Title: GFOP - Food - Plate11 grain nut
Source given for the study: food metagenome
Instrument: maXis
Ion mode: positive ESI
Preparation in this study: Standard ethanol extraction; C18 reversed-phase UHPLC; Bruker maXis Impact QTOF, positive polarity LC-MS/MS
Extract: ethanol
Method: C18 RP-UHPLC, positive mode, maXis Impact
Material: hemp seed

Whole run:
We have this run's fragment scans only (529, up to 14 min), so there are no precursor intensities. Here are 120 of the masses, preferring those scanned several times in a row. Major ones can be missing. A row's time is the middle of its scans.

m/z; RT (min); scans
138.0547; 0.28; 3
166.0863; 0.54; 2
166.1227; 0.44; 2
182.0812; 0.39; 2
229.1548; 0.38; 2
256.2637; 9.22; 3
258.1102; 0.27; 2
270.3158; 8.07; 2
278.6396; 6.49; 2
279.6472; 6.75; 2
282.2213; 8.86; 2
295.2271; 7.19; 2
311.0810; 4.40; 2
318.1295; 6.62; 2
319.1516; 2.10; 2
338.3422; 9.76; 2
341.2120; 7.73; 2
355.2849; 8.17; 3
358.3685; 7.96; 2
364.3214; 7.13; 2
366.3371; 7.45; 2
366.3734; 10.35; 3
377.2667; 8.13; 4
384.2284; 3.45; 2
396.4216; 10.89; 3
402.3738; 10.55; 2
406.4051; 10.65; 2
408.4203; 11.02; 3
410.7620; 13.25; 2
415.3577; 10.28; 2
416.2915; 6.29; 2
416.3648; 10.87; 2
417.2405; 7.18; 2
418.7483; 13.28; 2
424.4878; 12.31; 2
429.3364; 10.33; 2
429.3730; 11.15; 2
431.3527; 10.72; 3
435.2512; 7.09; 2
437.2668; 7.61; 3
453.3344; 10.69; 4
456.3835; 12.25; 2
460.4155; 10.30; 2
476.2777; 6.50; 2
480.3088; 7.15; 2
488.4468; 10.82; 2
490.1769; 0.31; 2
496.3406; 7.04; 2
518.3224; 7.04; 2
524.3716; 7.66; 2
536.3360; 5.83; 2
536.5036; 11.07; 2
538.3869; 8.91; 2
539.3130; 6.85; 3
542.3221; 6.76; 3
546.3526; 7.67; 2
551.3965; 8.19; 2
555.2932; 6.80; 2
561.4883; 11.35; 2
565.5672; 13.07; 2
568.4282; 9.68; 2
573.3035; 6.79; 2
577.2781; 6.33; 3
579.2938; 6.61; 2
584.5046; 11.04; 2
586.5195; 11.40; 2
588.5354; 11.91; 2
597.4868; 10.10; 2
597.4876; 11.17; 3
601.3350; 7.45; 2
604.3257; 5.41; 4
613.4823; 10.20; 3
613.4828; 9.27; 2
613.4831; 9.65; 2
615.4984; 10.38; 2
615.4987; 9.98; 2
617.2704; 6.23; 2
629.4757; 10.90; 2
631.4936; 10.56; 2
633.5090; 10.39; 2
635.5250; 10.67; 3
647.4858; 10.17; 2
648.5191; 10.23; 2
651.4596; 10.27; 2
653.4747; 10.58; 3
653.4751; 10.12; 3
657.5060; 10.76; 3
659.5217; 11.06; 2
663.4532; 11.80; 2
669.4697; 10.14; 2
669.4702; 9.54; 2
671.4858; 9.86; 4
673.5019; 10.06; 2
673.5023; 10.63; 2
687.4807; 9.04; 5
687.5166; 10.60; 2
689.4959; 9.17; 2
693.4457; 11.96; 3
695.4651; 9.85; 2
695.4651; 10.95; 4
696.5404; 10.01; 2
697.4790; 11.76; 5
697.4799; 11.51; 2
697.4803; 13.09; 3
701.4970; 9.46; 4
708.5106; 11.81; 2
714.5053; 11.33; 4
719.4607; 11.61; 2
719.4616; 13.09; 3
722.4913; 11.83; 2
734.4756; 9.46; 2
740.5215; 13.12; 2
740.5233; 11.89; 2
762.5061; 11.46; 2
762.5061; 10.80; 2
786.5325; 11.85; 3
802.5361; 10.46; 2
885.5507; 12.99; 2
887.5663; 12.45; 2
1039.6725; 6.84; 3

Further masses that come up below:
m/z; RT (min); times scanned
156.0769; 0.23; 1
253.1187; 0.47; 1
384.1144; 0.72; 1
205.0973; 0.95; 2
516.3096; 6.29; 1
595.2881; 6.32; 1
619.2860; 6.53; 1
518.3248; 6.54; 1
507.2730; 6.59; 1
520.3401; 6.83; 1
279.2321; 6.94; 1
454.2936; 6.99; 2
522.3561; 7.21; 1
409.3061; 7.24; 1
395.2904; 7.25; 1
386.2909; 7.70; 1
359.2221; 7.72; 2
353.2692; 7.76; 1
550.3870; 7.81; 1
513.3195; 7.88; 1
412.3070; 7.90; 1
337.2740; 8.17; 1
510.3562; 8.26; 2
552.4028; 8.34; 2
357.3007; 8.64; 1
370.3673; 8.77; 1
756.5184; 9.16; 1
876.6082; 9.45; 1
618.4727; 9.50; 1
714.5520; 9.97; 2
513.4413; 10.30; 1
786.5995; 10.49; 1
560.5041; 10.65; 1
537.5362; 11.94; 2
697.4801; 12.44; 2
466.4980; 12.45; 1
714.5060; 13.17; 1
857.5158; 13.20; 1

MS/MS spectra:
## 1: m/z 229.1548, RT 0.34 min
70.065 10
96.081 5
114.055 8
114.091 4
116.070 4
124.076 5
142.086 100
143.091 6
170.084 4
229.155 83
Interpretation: [M]+ of C11H21N2O3; best candidate, uncertain: Tmap, CC(C(=O)N1CCCC1C(=O)[O-])[N+](C)(C)C. Estimated probability 0.69.
Fragment ions: 229.155 = C11H21N2O3+ (precursor); 142.086 = C7H12NO2+ loss of C4H9NO; 124.076 = C7H10NO+; 114.055 = C5H8NO2+; 96.081 = C6H10N+; 70.065 = C4H8N+
Candidates, with the chance of each: Tmap, CC(C(=O)N1CCCC1C(=O)[O-])[N+](C)(C)C as [M]+ (0.69); C[N+](C)(C)CCC(=O)N1CCCC1C(=O)O as [M]+ (in silico) (0.03); none of these (0.28)

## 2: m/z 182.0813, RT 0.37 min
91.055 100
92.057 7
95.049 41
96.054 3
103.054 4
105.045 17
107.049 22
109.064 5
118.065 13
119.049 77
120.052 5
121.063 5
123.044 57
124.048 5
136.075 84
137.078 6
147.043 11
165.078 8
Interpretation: Tyrosine, C9H11NO3, [M+H]+, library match (level 2). SMILES NC(Cc1ccc(O)cc1)C(=O)O. (Carboxylic acids and derivatives).
Fragment ions: 136.075 = C8H10NO+ tyrosine immonium; 123.044 = C7H7O2+ loss of C2H5NO; 119.049 = C8H7O+ loss of CH5NO2; 118.065 = C8H8N+ loss of CH2O2 + H2O; 109.064 = C7H9O+ from *Cc1ccc(O)cc1; 107.049 = C7H7O+ hydroxybenzyl; 103.054 = C8H7+ loss of CH5NO3; 95.049 = C6H7O+ from *c1ccc(O)cc1; 91.055 = C7H7+ benzyl/tropylium

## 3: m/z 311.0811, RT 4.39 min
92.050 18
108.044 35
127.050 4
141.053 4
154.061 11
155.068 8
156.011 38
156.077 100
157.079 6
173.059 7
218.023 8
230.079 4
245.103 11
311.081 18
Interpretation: Likely Sulfadimethoxine, COc1cc(NS(=O)(=O)c2ccc(N)cc2)nc(OC)n1 (C12H14N4O4S, [M+H]+). Estimated probability 0.79. Likely class: Benzene and substituted derivatives.
Fragment ions: 311.081 = C12H15N4O4S+ (precursor); 245.103 = C12H13N4O2+ loss of H2O2S; 218.023 = C6H8N3O4S+ from *S(=O)(=O)Nc1cc(OC)nc(OC)n1; 156.077 = C6H10N3O2+ from *Nc1cc(OC)nc(OC)n1; 156.011 = C6H6NO2S+ from *S(=O)(=O)c1ccc(N)cc1; 154.061 = C6H8N3O2+ from *Nc1cc(OC)nc(OC)n1; 108.044 = C6H6NO+; 92.050 = C6H6N+ from *c1ccc(N)cc1
Candidates for C12H14N4O4S [M+H]+, with the chance of each: Sulfadimethoxine, COc1cc(NS(=O)(=O)c2ccc(N)cc2)nc(OC)n1 (0.79); sulphamoprine, COc1cc(OC)nc(NS(=O)(=O)c2ccc(N)cc2)n1 (0.09); Sulfadoxine, COc1ncnc(NS(=O)(=O)c2ccc(N)cc2)c1OC (0.05); none of these (0.07)

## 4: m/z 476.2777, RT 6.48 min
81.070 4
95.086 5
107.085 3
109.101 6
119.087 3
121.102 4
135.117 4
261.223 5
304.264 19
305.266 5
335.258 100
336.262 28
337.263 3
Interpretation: lysophosphatidylethanolamine; LPE 18:3; C23H42NO7P; [M+H]+. Double-bond position and branching are not determined.
Fragment ions: 335.258 = C21H35O3+; 304.264 = C20H34NO+; 135.117 = C10H15+; 109.101 = C8H13+; 95.086 = C7H11+; 81.070 = C6H9+

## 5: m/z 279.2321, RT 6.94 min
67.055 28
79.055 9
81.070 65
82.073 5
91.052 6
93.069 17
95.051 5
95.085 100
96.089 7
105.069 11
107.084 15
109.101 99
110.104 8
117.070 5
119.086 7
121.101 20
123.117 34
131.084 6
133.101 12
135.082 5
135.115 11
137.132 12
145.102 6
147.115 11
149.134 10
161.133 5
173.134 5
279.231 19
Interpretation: Probably FA 18:3, C18H30O2, as [M+H]+. Estimated probability 0.82.
Fragment ions: 279.231 = C18H31O2+ (precursor); 161.133 = C12H17+; 145.102 = C11H13+; 137.132 = C10H17+; 133.101 = C10H13+; 123.117 = C9H15+; 121.101 = C9H13+; 119.086 = C9H11+; 117.070 = C9H9+; 109.101 = C8H13+; 105.069 = C8H9+; 95.085 = C7H11+; 93.069 = C7H9+; 81.070 = C6H9+; 79.055 = C6H7+; 67.055 = C5H7+

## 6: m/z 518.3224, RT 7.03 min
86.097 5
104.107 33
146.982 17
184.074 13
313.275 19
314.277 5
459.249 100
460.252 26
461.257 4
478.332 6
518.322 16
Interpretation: [M+Na]+ of C24H50NO7P. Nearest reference: LPC 16:0; the fit is partial. (lysophosphatidylcholine).
Fragment ions: 459.249 = C21H41NaO7P+ loss of C3H9N; 146.982 = C2H5NaO4P+; 104.107 = C5H14NO+; 86.097 = C5H12N+

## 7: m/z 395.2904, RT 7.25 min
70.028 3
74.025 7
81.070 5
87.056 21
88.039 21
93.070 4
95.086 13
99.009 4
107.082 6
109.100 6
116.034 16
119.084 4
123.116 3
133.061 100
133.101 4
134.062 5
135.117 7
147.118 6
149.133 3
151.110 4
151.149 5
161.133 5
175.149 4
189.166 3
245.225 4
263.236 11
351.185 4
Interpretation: C22H38N2O4, seen as [M+H]+: FA 18:2 amide of asparagine. Belongs to N-acyl amide.
Fragment ions: 263.236 = C18H31O+; 245.225 = C18H29+; 175.149 = C13H19+; 161.133 = C12H17+; 149.133 = C11H17+; 135.117 = C10H15+; 133.101 = C10H13+; 133.061 = C4H9N2O3+; 123.116 = C9H15+; 116.034 = C4H6NO3+; 109.100 = C8H13+; 107.082 = C3H11N2O2+; 95.086 = C7H11+; 93.070 = C7H9+; 88.039 = C3H6NO2+; 87.056 = C3H7N2O+; 81.070 = C6H9+

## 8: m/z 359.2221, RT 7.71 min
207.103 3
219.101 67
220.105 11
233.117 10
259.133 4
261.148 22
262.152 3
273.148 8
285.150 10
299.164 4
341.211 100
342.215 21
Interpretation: C22H30O4, [M+H]+: Cannabidiolic acid or an isomer (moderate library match). C=C(C)C1CCC(C)=CC1c1c(O)cc(CCCCC)c(C(=O)O)c1O. Class: Benzenoids > Benzene and substituted derivatives.
Fragment ions: 341.211 = C22H29O3+ loss of H2O; 299.164 = C19H23O3+ loss of C3H8O; 273.148 = C17H21O3+ loss of C5H10O; 261.148 = C16H21O3+ loss of C6H10O; 233.117 = C14H17O3+; 219.101 = C13H15O3+

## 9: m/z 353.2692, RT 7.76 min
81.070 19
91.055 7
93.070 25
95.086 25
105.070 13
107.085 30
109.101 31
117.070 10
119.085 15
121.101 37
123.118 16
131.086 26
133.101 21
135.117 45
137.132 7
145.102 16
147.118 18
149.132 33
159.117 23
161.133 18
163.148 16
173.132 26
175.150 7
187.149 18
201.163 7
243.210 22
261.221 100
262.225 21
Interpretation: A weak lead: MG 18:3, C21H36O4, [M+H]+. Estimated probability 0.52.
Fragment ions: 261.221 = C18H29O+ loss of C3H8O3; 243.210 = C18H27+; 187.149 = C14H19+; 173.132 = C13H17+; 163.148 = C12H19+; 161.133 = C12H17+; 159.117 = C12H15+; 149.132 = C11H17+; 145.102 = C11H13+; 137.132 = C10H17+; 135.117 = C10H15+; 133.101 = C10H13+; 131.086 = C10H11+; 121.101 = C9H13+; 119.085 = C9H11+; 117.070 = C9H9+; 109.101 = C8H13+; 107.085 = C8H11+; 105.070 = C8H9+; 95.086 = C7H11+; 93.070 = C7H9+; 91.055 = C7H7+; 81.070 = C6H9+

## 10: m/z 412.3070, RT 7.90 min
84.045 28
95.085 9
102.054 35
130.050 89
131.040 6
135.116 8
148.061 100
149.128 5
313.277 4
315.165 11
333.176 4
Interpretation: A weak lead: FA 18:1 amide of glutamic acid, C23H41NO5, [M+H]+. Estimated probability 0.52.
Fragment ions: 148.061 = C5H10NO4+; 135.116 = C10H15+; 130.050 = C5H8NO3+; 102.054 = C4H8NO2+; 95.085 = C7H11+; 84.045 = C4H6NO+

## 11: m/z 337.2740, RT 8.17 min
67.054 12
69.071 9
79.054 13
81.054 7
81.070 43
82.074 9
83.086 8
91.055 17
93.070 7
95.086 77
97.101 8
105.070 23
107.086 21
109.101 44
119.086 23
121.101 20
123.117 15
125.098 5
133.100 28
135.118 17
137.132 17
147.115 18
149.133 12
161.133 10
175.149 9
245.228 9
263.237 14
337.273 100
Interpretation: A weak lead: MG 18:2, C21H38O4, [M+H-H2O]+. Estimated probability 0.57.
Fragment ions: 337.273 = C21H37O3+ (precursor); 263.237 = C18H31O+ loss of C3H6O2; 175.149 = C13H19+; 149.133 = C11H17+; 137.132 = C10H17+; 123.117 = C9H15+; 121.101 = C9H13+; 119.086 = C9H11+; 109.101 = C8H13+; 107.086 = C8H11+; 105.070 = C8H9+; 97.101 = C7H13+; 95.086 = C7H11+; 93.070 = C7H9+; 91.055 = C7H7+; 83.086 = C6H11+; 81.070 = C6H9+; 79.054 = C6H7+; 67.054 = C5H7+

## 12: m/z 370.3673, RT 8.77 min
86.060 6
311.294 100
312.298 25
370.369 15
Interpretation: Likely Choline stearate, CCCCCCCCCCCCCCCCCC(=O)OCC[N+](C)(C)C or a close isomer (C23H48NO2, [M]+). Estimated probability 0.79. Likely class: Organonitrogen compounds.
Fragment ions: 370.369 = C23H48NO2+ (precursor); 311.294 = C20H39O2+ loss of C3H9N; 86.060 = C4H8NO+

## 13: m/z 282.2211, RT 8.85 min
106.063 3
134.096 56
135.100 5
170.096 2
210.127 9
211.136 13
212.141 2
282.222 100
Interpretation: [M+H]+ of C20H27N; best candidate, uncertain: N-phenyl-4-(2,4,4-trimethylpentan-2-yl)aniline, CC(C)(C)CC(C)(C)c1ccc(Nc2ccccc2)cc1. Estimated probability 0.58. Likely class: Benzene and substituted derivatives.
Fragment ions: 282.222 = C20H28N+ (precursor); 211.136 = C15H17N+•; 210.127 = C15H16N+ loss of C5H12; 134.096 = C9H12N+
Candidates for C20H27N [M+H]+, with the chance of each: N-phenyl-4-(2,4,4-trimethylpentan-2-yl)aniline, CC(C)(C)CC(C)(C)c1ccc(Nc2ccccc2)cc1 (0.58); DBDPA, CC(C)(C)c1ccc(Nc2ccc(C(C)(C)C)cc2)cc1 (0.10); 4-(2-methylheptan-2-yl)-N-phenylaniline, CCCCCC(C)(C)c1ccc(Nc2ccccc2)cc1 (0.06); none of these (0.26)

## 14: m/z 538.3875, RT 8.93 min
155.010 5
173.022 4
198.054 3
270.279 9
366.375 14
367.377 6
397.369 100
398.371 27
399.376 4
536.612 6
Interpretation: Fragments are those of a lysophosphatidylethanolamine. Mass fits LPE 22:0, C27H56NO7P, as [M+H]+.
Fragment ions: 397.369 = C25H49O3+; 270.279 = C17H36NO+; 155.010 = C3H8O5P+

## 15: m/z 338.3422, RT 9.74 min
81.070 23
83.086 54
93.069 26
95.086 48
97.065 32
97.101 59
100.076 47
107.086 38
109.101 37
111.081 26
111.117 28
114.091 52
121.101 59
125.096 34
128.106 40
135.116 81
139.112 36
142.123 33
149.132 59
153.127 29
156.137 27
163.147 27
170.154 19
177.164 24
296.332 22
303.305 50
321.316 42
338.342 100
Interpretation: [M+H]+ of FA 22:1 amide, C22H43NO; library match, given at the level the spectrum supports. (fatty acid amide).
Fragment ions: 338.342 = C22H44NO+ (precursor); 321.316 = C22H41O+ loss of NH3; 303.305 = C22H39+ loss of H2O + NH3; 177.164 = C13H21+; 170.154 = C10H20NO+; 163.147 = C12H19+; 153.127 = C10H17O+; 149.132 = C11H17+; 142.123 = C8H16NO+; 139.112 = C9H15O+; 135.116 = C10H15+; 128.106 = C7H14NO+; 125.096 = C8H13O+; 121.101 = C9H13+; 114.091 = C6H12NO+; 111.117 = C8H15+; 111.081 = C7H11O+; 109.101 = C8H13+; 107.086 = C8H11+; 100.076 = C5H10NO+; 97.101 = C7H13+; 97.065 = C6H9O+; 95.086 = C7H11+; 93.069 = C7H9+; 83.086 = C6H11+; 81.070 = C6H9+

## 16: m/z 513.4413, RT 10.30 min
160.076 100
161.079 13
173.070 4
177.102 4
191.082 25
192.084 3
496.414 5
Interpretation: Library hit: C(CCCCCC)CCCCCCCCCCCCCCCC(=O)NCCc1c[nH]c2ccc(O)cc12; C33H56N2O2; [M+H]+. Chain isomers are possible.
Fragment ions: 496.414 = C33H54NO2+ loss of NH3; 177.102 = C10H13N2O+; 160.076 = C10H10NO+

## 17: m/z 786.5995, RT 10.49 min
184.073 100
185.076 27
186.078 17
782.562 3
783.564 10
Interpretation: phosphatidylcholine; PC 36:2; C44H84NO8P; [M+H]+.
Fragment ions: 184.073 = C5H15NO4P+

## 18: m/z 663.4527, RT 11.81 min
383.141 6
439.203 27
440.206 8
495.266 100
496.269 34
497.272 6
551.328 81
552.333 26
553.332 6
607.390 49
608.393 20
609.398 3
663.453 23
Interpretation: [M+H]+ of Tris(2,4-di-tert-butylphenyl)phosphate (C42H63O4P); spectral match. CC(C)(C)c1ccc(OP(=O)(Oc2ccc(C(C)(C)C)cc2C(C)(C)C)Oc2ccc(C(C)(C)C)cc2C(C)(C)C)c(C(C)(C)C)c1. (Organic acids and derivatives / Organic phosphoric acids and derivatives).
Fragment ions: 663.453 = C42H64O4P+ (precursor); 607.390 = C38H56O4P+ loss of C4H8; 551.328 = C34H48O4P+; 495.266 = C30H40O4P+; 439.203 = C26H32O4P+; 383.141 = C22H24O4P+

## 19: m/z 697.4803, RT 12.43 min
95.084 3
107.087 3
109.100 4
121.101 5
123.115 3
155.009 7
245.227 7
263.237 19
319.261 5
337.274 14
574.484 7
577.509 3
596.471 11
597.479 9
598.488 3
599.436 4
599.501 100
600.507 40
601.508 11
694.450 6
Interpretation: A weak lead: PA 36:4, C39H69O8P, [M+H]+. This ion alone may not settle the call. Estimated probability 0.51.
Fragment ions: 599.501 = C39H67O4+ loss of H3PO4; 337.274 = C21H37O3+; 263.237 = C18H31O+; 245.227 = C18H29+; 155.009 = C3H8O5P+; 121.101 = C9H13+

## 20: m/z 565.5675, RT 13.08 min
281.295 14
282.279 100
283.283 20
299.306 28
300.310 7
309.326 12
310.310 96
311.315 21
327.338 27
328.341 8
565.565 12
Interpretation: Likely N-[2-(hexadecanoylamino)ethyl]octadecanamide, CCCCCCCCCCCCCCCCCC(=O)NCCNC(=O)CCCCCCCCCCCCCCC or a close isomer (C36H72N2O2, [M+H]+). Estimated probability 0.73. Likely class: Fatty Acyls.
Fragment ions: 565.565 = C36H73N2O2+ (precursor); 327.338 = C20H43N2O+; 310.310 = C20H40NO+; 309.326 = C20H41N2+; 299.306 = C18H39N2O+; 282.279 = C18H36NO+; 281.295 = C18H37N2+

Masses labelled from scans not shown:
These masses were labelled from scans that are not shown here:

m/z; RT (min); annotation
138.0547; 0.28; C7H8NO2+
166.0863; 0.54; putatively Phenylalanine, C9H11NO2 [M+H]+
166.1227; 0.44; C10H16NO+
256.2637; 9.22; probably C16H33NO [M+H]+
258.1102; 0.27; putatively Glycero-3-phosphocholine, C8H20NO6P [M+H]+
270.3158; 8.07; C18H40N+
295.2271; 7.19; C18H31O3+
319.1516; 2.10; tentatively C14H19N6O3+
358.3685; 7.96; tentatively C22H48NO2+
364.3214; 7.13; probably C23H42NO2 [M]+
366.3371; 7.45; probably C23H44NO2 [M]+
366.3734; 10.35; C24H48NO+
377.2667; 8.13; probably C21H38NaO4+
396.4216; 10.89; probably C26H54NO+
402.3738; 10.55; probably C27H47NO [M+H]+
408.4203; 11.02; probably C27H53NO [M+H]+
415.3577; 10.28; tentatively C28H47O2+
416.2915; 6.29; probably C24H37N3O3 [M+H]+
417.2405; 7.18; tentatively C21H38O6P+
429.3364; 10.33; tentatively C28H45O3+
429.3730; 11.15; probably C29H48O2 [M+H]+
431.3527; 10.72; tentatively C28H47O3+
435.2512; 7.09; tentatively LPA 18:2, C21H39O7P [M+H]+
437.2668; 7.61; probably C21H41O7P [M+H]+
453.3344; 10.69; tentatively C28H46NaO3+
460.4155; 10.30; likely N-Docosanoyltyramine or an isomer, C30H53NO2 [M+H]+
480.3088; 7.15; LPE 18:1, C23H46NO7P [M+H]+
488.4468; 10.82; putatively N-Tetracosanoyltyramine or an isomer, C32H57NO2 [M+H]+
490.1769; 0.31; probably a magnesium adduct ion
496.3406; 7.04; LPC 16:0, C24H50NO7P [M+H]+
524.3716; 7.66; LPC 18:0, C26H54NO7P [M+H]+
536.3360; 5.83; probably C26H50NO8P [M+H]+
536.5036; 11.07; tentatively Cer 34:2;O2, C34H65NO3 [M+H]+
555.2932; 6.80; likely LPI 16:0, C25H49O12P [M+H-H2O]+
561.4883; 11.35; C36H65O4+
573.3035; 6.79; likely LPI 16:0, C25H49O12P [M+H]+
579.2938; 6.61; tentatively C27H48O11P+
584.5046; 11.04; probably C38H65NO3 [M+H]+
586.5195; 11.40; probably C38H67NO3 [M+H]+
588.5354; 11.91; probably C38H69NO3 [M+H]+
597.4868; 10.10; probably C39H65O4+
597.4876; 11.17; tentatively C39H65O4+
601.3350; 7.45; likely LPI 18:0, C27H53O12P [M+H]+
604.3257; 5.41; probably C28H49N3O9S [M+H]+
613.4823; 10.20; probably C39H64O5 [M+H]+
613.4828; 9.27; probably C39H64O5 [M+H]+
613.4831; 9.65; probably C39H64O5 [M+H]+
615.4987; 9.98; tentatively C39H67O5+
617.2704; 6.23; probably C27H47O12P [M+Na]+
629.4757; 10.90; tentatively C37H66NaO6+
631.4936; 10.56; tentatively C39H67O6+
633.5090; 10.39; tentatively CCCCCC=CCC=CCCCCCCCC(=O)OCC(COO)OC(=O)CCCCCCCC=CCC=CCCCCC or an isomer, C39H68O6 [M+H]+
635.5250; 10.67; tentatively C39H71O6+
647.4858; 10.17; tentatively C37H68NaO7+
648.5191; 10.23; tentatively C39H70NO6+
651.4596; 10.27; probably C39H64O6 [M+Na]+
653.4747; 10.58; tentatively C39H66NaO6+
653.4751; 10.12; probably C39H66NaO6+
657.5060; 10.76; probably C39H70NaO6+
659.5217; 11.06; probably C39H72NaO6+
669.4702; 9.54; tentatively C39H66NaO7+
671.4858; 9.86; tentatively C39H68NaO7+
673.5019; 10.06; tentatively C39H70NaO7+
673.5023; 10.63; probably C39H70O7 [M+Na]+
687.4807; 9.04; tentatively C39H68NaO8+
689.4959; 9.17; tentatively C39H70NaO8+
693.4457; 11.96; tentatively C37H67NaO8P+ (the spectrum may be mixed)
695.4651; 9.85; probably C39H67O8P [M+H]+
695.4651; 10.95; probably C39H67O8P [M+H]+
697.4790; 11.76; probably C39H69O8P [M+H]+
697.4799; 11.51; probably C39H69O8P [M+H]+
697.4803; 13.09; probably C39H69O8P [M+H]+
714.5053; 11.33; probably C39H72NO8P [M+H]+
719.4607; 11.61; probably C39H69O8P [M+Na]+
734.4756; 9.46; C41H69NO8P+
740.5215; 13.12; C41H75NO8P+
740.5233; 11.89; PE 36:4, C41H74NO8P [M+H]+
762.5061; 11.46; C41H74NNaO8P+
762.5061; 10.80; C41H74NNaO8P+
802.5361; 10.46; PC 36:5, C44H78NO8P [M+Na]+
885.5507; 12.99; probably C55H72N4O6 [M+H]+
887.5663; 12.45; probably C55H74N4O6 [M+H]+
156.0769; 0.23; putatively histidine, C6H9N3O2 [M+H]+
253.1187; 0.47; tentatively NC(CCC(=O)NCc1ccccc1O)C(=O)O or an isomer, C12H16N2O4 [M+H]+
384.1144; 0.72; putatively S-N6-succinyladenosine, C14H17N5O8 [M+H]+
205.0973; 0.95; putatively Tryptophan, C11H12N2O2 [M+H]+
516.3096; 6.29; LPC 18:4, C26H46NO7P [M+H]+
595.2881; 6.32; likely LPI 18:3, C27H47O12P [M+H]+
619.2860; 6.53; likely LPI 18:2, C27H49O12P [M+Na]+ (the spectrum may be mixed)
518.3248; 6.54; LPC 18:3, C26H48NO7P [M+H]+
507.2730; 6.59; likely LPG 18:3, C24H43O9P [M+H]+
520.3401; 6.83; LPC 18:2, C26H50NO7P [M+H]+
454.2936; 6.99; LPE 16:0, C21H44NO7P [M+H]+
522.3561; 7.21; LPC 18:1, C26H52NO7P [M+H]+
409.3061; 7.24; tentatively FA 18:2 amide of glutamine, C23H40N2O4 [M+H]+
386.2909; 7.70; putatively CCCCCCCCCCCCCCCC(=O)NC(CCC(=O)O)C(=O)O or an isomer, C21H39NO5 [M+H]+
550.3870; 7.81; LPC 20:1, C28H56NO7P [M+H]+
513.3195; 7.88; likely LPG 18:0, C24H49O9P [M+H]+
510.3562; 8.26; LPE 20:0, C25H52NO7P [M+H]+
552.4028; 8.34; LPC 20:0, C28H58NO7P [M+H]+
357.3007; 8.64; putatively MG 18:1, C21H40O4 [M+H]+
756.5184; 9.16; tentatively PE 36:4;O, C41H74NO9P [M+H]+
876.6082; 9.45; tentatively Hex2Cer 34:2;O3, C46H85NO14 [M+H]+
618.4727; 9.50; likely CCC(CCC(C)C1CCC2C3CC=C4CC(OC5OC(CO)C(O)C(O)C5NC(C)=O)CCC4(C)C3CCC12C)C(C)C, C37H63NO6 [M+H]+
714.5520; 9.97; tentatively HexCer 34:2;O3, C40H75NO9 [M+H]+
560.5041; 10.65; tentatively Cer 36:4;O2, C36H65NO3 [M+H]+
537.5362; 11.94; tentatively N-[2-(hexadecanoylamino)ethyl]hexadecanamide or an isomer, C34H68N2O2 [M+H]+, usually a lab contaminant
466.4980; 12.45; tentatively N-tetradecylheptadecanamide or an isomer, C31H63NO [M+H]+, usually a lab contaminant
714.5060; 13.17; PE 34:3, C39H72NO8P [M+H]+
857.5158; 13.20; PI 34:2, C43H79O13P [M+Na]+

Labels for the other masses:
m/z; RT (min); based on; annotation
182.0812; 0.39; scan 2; putatively Tyrosine, C9H11NO3 [M+H]+
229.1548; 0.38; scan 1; tentatively Tmap, C11H21N2O3 [M]+
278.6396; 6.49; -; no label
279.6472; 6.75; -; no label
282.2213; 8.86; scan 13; tentatively N-phenyl-4-(2,4,4-trimethylpentan-2-yl)aniline, C20H27N [M+H]+, usually a lab contaminant
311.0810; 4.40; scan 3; likely Sulfadimethoxine, C12H14N4O4S [M+H]+, often an added standard
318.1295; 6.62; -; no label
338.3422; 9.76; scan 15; putatively FA 22:1 amide, C22H43NO [M+H]+, usually a lab contaminant
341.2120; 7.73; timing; probably [M+H-H2O]+ of the molecule that gives 359.2221 (tentatively Cannabidiolic acid or an isomer)
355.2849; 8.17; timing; probably [M+H]+ of the molecule that gives 337.2740 (tentatively MG 18:2)
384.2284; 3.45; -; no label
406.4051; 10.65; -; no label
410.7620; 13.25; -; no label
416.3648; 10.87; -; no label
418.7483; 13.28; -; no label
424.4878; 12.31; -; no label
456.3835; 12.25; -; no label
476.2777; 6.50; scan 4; LPE 18:3, C23H42NO7P [M+H]+
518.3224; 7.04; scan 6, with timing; probably [M+Na]+ of the molecule that gives 496.3406 (LPC 16:0)
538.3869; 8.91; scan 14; LPE 22:0, C27H56NO7P [M+H]+
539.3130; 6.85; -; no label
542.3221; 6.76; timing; probably [M+Na]+ of the molecule that gives 520.3401 (LPC 18:2)
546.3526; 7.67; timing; probably [M+Na]+ of the molecule that gives 524.3716 (LPC 18:0)
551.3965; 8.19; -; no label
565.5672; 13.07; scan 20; likely N-[2-(hexadecanoylamino)ethyl]octadecanamide or an isomer, C36H72N2O2 [M+H]+, usually a lab contaminant
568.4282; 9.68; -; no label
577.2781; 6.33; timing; probably [M+H-H2O]+ of the molecule that gives 595.2881 (likely LPI 18:3)
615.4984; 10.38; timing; probably [M+H-H2O]+ of the molecule that gives 633.5090 (C39H68O6)
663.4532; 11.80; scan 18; putatively Tris(2,4-di-tert-butylphenyl)phosphate, C42H63O4P [M+H]+, usually a lab contaminant
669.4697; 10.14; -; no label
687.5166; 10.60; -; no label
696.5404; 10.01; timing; probably [M+H-H2O]+ of the molecule that gives 714.5520 (tentatively HexCer 34:2;O3)
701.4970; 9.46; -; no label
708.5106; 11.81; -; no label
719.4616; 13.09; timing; probably [M+Na]+ of the molecule that gives 697.4803 (C39H69O8P)
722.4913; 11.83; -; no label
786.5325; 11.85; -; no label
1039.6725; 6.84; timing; probably [2M+H]+ of the molecule that gives 520.3401 (LPC 18:2)
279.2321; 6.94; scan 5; likely FA 18:3, C18H30O2 [M+H]+
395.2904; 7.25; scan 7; putatively FA 18:2 amide of asparagine, C22H38N2O4 [M+H]+
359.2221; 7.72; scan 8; tentatively Cannabidiolic acid or an isomer, C22H30O4 [M+H]+
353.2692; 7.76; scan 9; tentatively MG 18:3, C21H36O4 [M+H]+
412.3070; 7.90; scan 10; tentatively FA 18:1 amide of glutamic acid, C23H41NO5 [M+H]+
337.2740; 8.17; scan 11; tentatively MG 18:2, C21H38O4 [M+H-H2O]+
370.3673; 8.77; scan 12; likely Choline stearate or an isomer, C23H48NO2 [M]+
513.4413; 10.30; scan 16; putatively CCCCCCCCCCCCCCCCCCCCCCC(=O)NCCc1c[nH]c2ccc(O)cc12 or an isomer, C33H56N2O2 [M+H]+
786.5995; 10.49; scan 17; PC 36:2, C44H84NO8P [M+H]+
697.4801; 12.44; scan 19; tentatively PA 36:4, C39H69O8P [M+H]+

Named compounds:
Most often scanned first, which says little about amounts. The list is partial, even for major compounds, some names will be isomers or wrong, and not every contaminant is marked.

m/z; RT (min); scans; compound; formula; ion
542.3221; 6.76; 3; LPC 18:2; C26H50NO7P; probably [M+Na]+
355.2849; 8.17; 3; tentatively MG 18:2; C21H38O4; probably [M+H]+
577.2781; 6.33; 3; likely LPI 18:3; C27H47O12P; probably [M+H-H2O]+
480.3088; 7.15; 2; LPE 18:1; C23H46NO7P; [M+H]+
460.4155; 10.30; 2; likely N-Docosanoyltyramine or an isomer; C30H53NO2; [M+H]+
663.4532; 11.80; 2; putatively Tris(2,4-di-tert-butylphenyl)phosphate, usually a lab contaminant; C42H63O4P; [M+H]+
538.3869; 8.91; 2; LPE 22:0; C27H56NO7P; [M+H]+
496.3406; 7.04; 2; LPC 16:0; C24H50NO7P; [M+H]+
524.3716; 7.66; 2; LPC 18:0; C26H54NO7P; [M+H]+
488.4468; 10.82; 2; putatively N-Tetracosanoyltyramine or an isomer; C32H57NO2; [M+H]+
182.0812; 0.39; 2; putatively Tyrosine; C9H11NO3; [M+H]+
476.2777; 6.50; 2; LPE 18:3; C23H42NO7P; [M+H]+
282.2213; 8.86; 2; tentatively N-phenyl-4-(2,4,4-trimethylpentan-2-yl)aniline, usually a lab contaminant; C20H27N; [M+H]+
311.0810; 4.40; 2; likely Sulfadimethoxine, often an added standard; C12H14N4O4S; [M+H]+
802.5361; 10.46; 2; PC 36:5; C44H78NO8P; [M+Na]+
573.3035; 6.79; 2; likely LPI 16:0; C25H49O12P; [M+H]+
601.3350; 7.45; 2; likely LPI 18:0; C27H53O12P; [M+H]+
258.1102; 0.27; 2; putatively Glycero-3-phosphocholine; C8H20NO6P; [M+H]+
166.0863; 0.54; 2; putatively Phenylalanine; C9H11NO2; [M+H]+
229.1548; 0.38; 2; tentatively Tmap; C11H21N2O3; [M]+
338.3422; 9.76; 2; putatively FA 22:1 amide, usually a lab contaminant; C22H43NO; [M+H]+
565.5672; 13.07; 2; likely N-[2-(hexadecanoylamino)ethyl]octadecanamide or an isomer, usually a lab contaminant; C36H72N2O2; [M+H]+
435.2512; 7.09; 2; tentatively LPA 18:2; C21H39O7P; [M+H]+
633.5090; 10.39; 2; tentatively CCCCCC=CCC=CCCCCCCCC(=O)OCC(COO)OC(=O)CCCCCCCC=CCC=CCCCCC or an isomer; C39H68O6; [M+H]+
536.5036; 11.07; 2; tentatively Cer 34:2;O2; C34H65NO3; [M+H]+
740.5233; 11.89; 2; PE 36:4; C41H74NO8P; [M+H]+
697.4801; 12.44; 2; tentatively PA 36:4; C39H69O8P; [M+H]+
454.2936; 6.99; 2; LPE 16:0; C21H44NO7P; [M+H]+
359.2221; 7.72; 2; tentatively Cannabidiolic acid or an isomer; C22H30O4; [M+H]+
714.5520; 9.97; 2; tentatively HexCer 34:2;O3; C40H75NO9; [M+H]+
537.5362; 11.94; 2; tentatively N-[2-(hexadecanoylamino)ethyl]hexadecanamide or an isomer, usually a lab contaminant; C34H68N2O2; [M+H]+
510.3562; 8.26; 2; LPE 20:0; C25H52NO7P; [M+H]+
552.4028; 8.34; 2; LPC 20:0; C28H58NO7P; [M+H]+
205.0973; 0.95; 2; putatively Tryptophan; C11H12N2O2; [M+H]+
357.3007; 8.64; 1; putatively MG 18:1; C21H40O4; [M+H]+
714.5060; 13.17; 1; PE 34:3; C39H72NO8P; [M+H]+
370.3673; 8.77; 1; likely Choline stearate or an isomer; C23H48NO2; [M]+
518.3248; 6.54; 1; LPC 18:3; C26H48NO7P; [M+H]+
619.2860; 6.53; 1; likely LPI 18:2 (the spectrum may be mixed); C27H49O12P; [M+Na]+
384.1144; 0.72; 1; putatively S-N6-succinyladenosine; C14H17N5O8; [M+H]+
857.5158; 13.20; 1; PI 34:2; C43H79O13P; [M+Na]+
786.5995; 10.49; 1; PC 36:2; C44H84NO8P; [M+H]+
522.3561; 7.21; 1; LPC 18:1; C26H52NO7P; [M+H]+
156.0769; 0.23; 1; putatively histidine; C6H9N3O2; [M+H]+
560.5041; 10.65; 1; tentatively Cer 36:4;O2; C36H65NO3; [M+H]+
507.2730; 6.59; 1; likely LPG 18:3; C24H43O9P; [M+H]+
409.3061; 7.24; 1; tentatively FA 18:2 amide of glutamine; C23H40N2O4; [M+H]+
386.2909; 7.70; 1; putatively CCCCCCCCCCCCCCCC(=O)NC(CCC(=O)O)C(=O)O or an isomer; C21H39NO5; [M+H]+
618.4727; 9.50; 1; likely CCC(CCC(C)C1CCC2C3CC=C4CC(OC5OC(CO)C(O)C(O)C5NC(C)=O)CCC4(C)C3CCC12C)C(C)C; C37H63NO6; [M+H]+
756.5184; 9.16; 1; tentatively PE 36:4;O; C41H74NO9P; [M+H]+
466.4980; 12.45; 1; tentatively N-tetradecylheptadecanamide or an isomer, usually a lab contaminant; C31H63NO; [M+H]+
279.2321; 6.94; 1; likely FA 18:3; C18H30O2; [M+H]+
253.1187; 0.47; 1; tentatively NC(CCC(=O)NCc1ccccc1O)C(=O)O or an isomer; C12H16N2O4; [M+H]+
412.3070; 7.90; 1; tentatively FA 18:1 amide of glutamic acid; C23H41NO5; [M+H]+
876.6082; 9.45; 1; tentatively Hex2Cer 34:2;O3; C46H85NO14; [M+H]+
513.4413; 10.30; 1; putatively CCCCCCCCCCCCCCCCCCCCCCC(=O)NCCc1c[nH]c2ccc(O)cc12 or an isomer; C33H56N2O2; [M+H]+
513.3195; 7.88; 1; likely LPG 18:0; C24H49O9P; [M+H]+
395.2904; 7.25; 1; putatively FA 18:2 amide of asparagine; C22H38N2O4; [M+H]+
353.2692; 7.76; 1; tentatively MG 18:3; C21H36O4; [M+H]+
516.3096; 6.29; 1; LPC 18:4; C26H46NO7P; [M+H]+
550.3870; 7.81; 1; LPC 20:1; C28H56NO7P; [M+H]+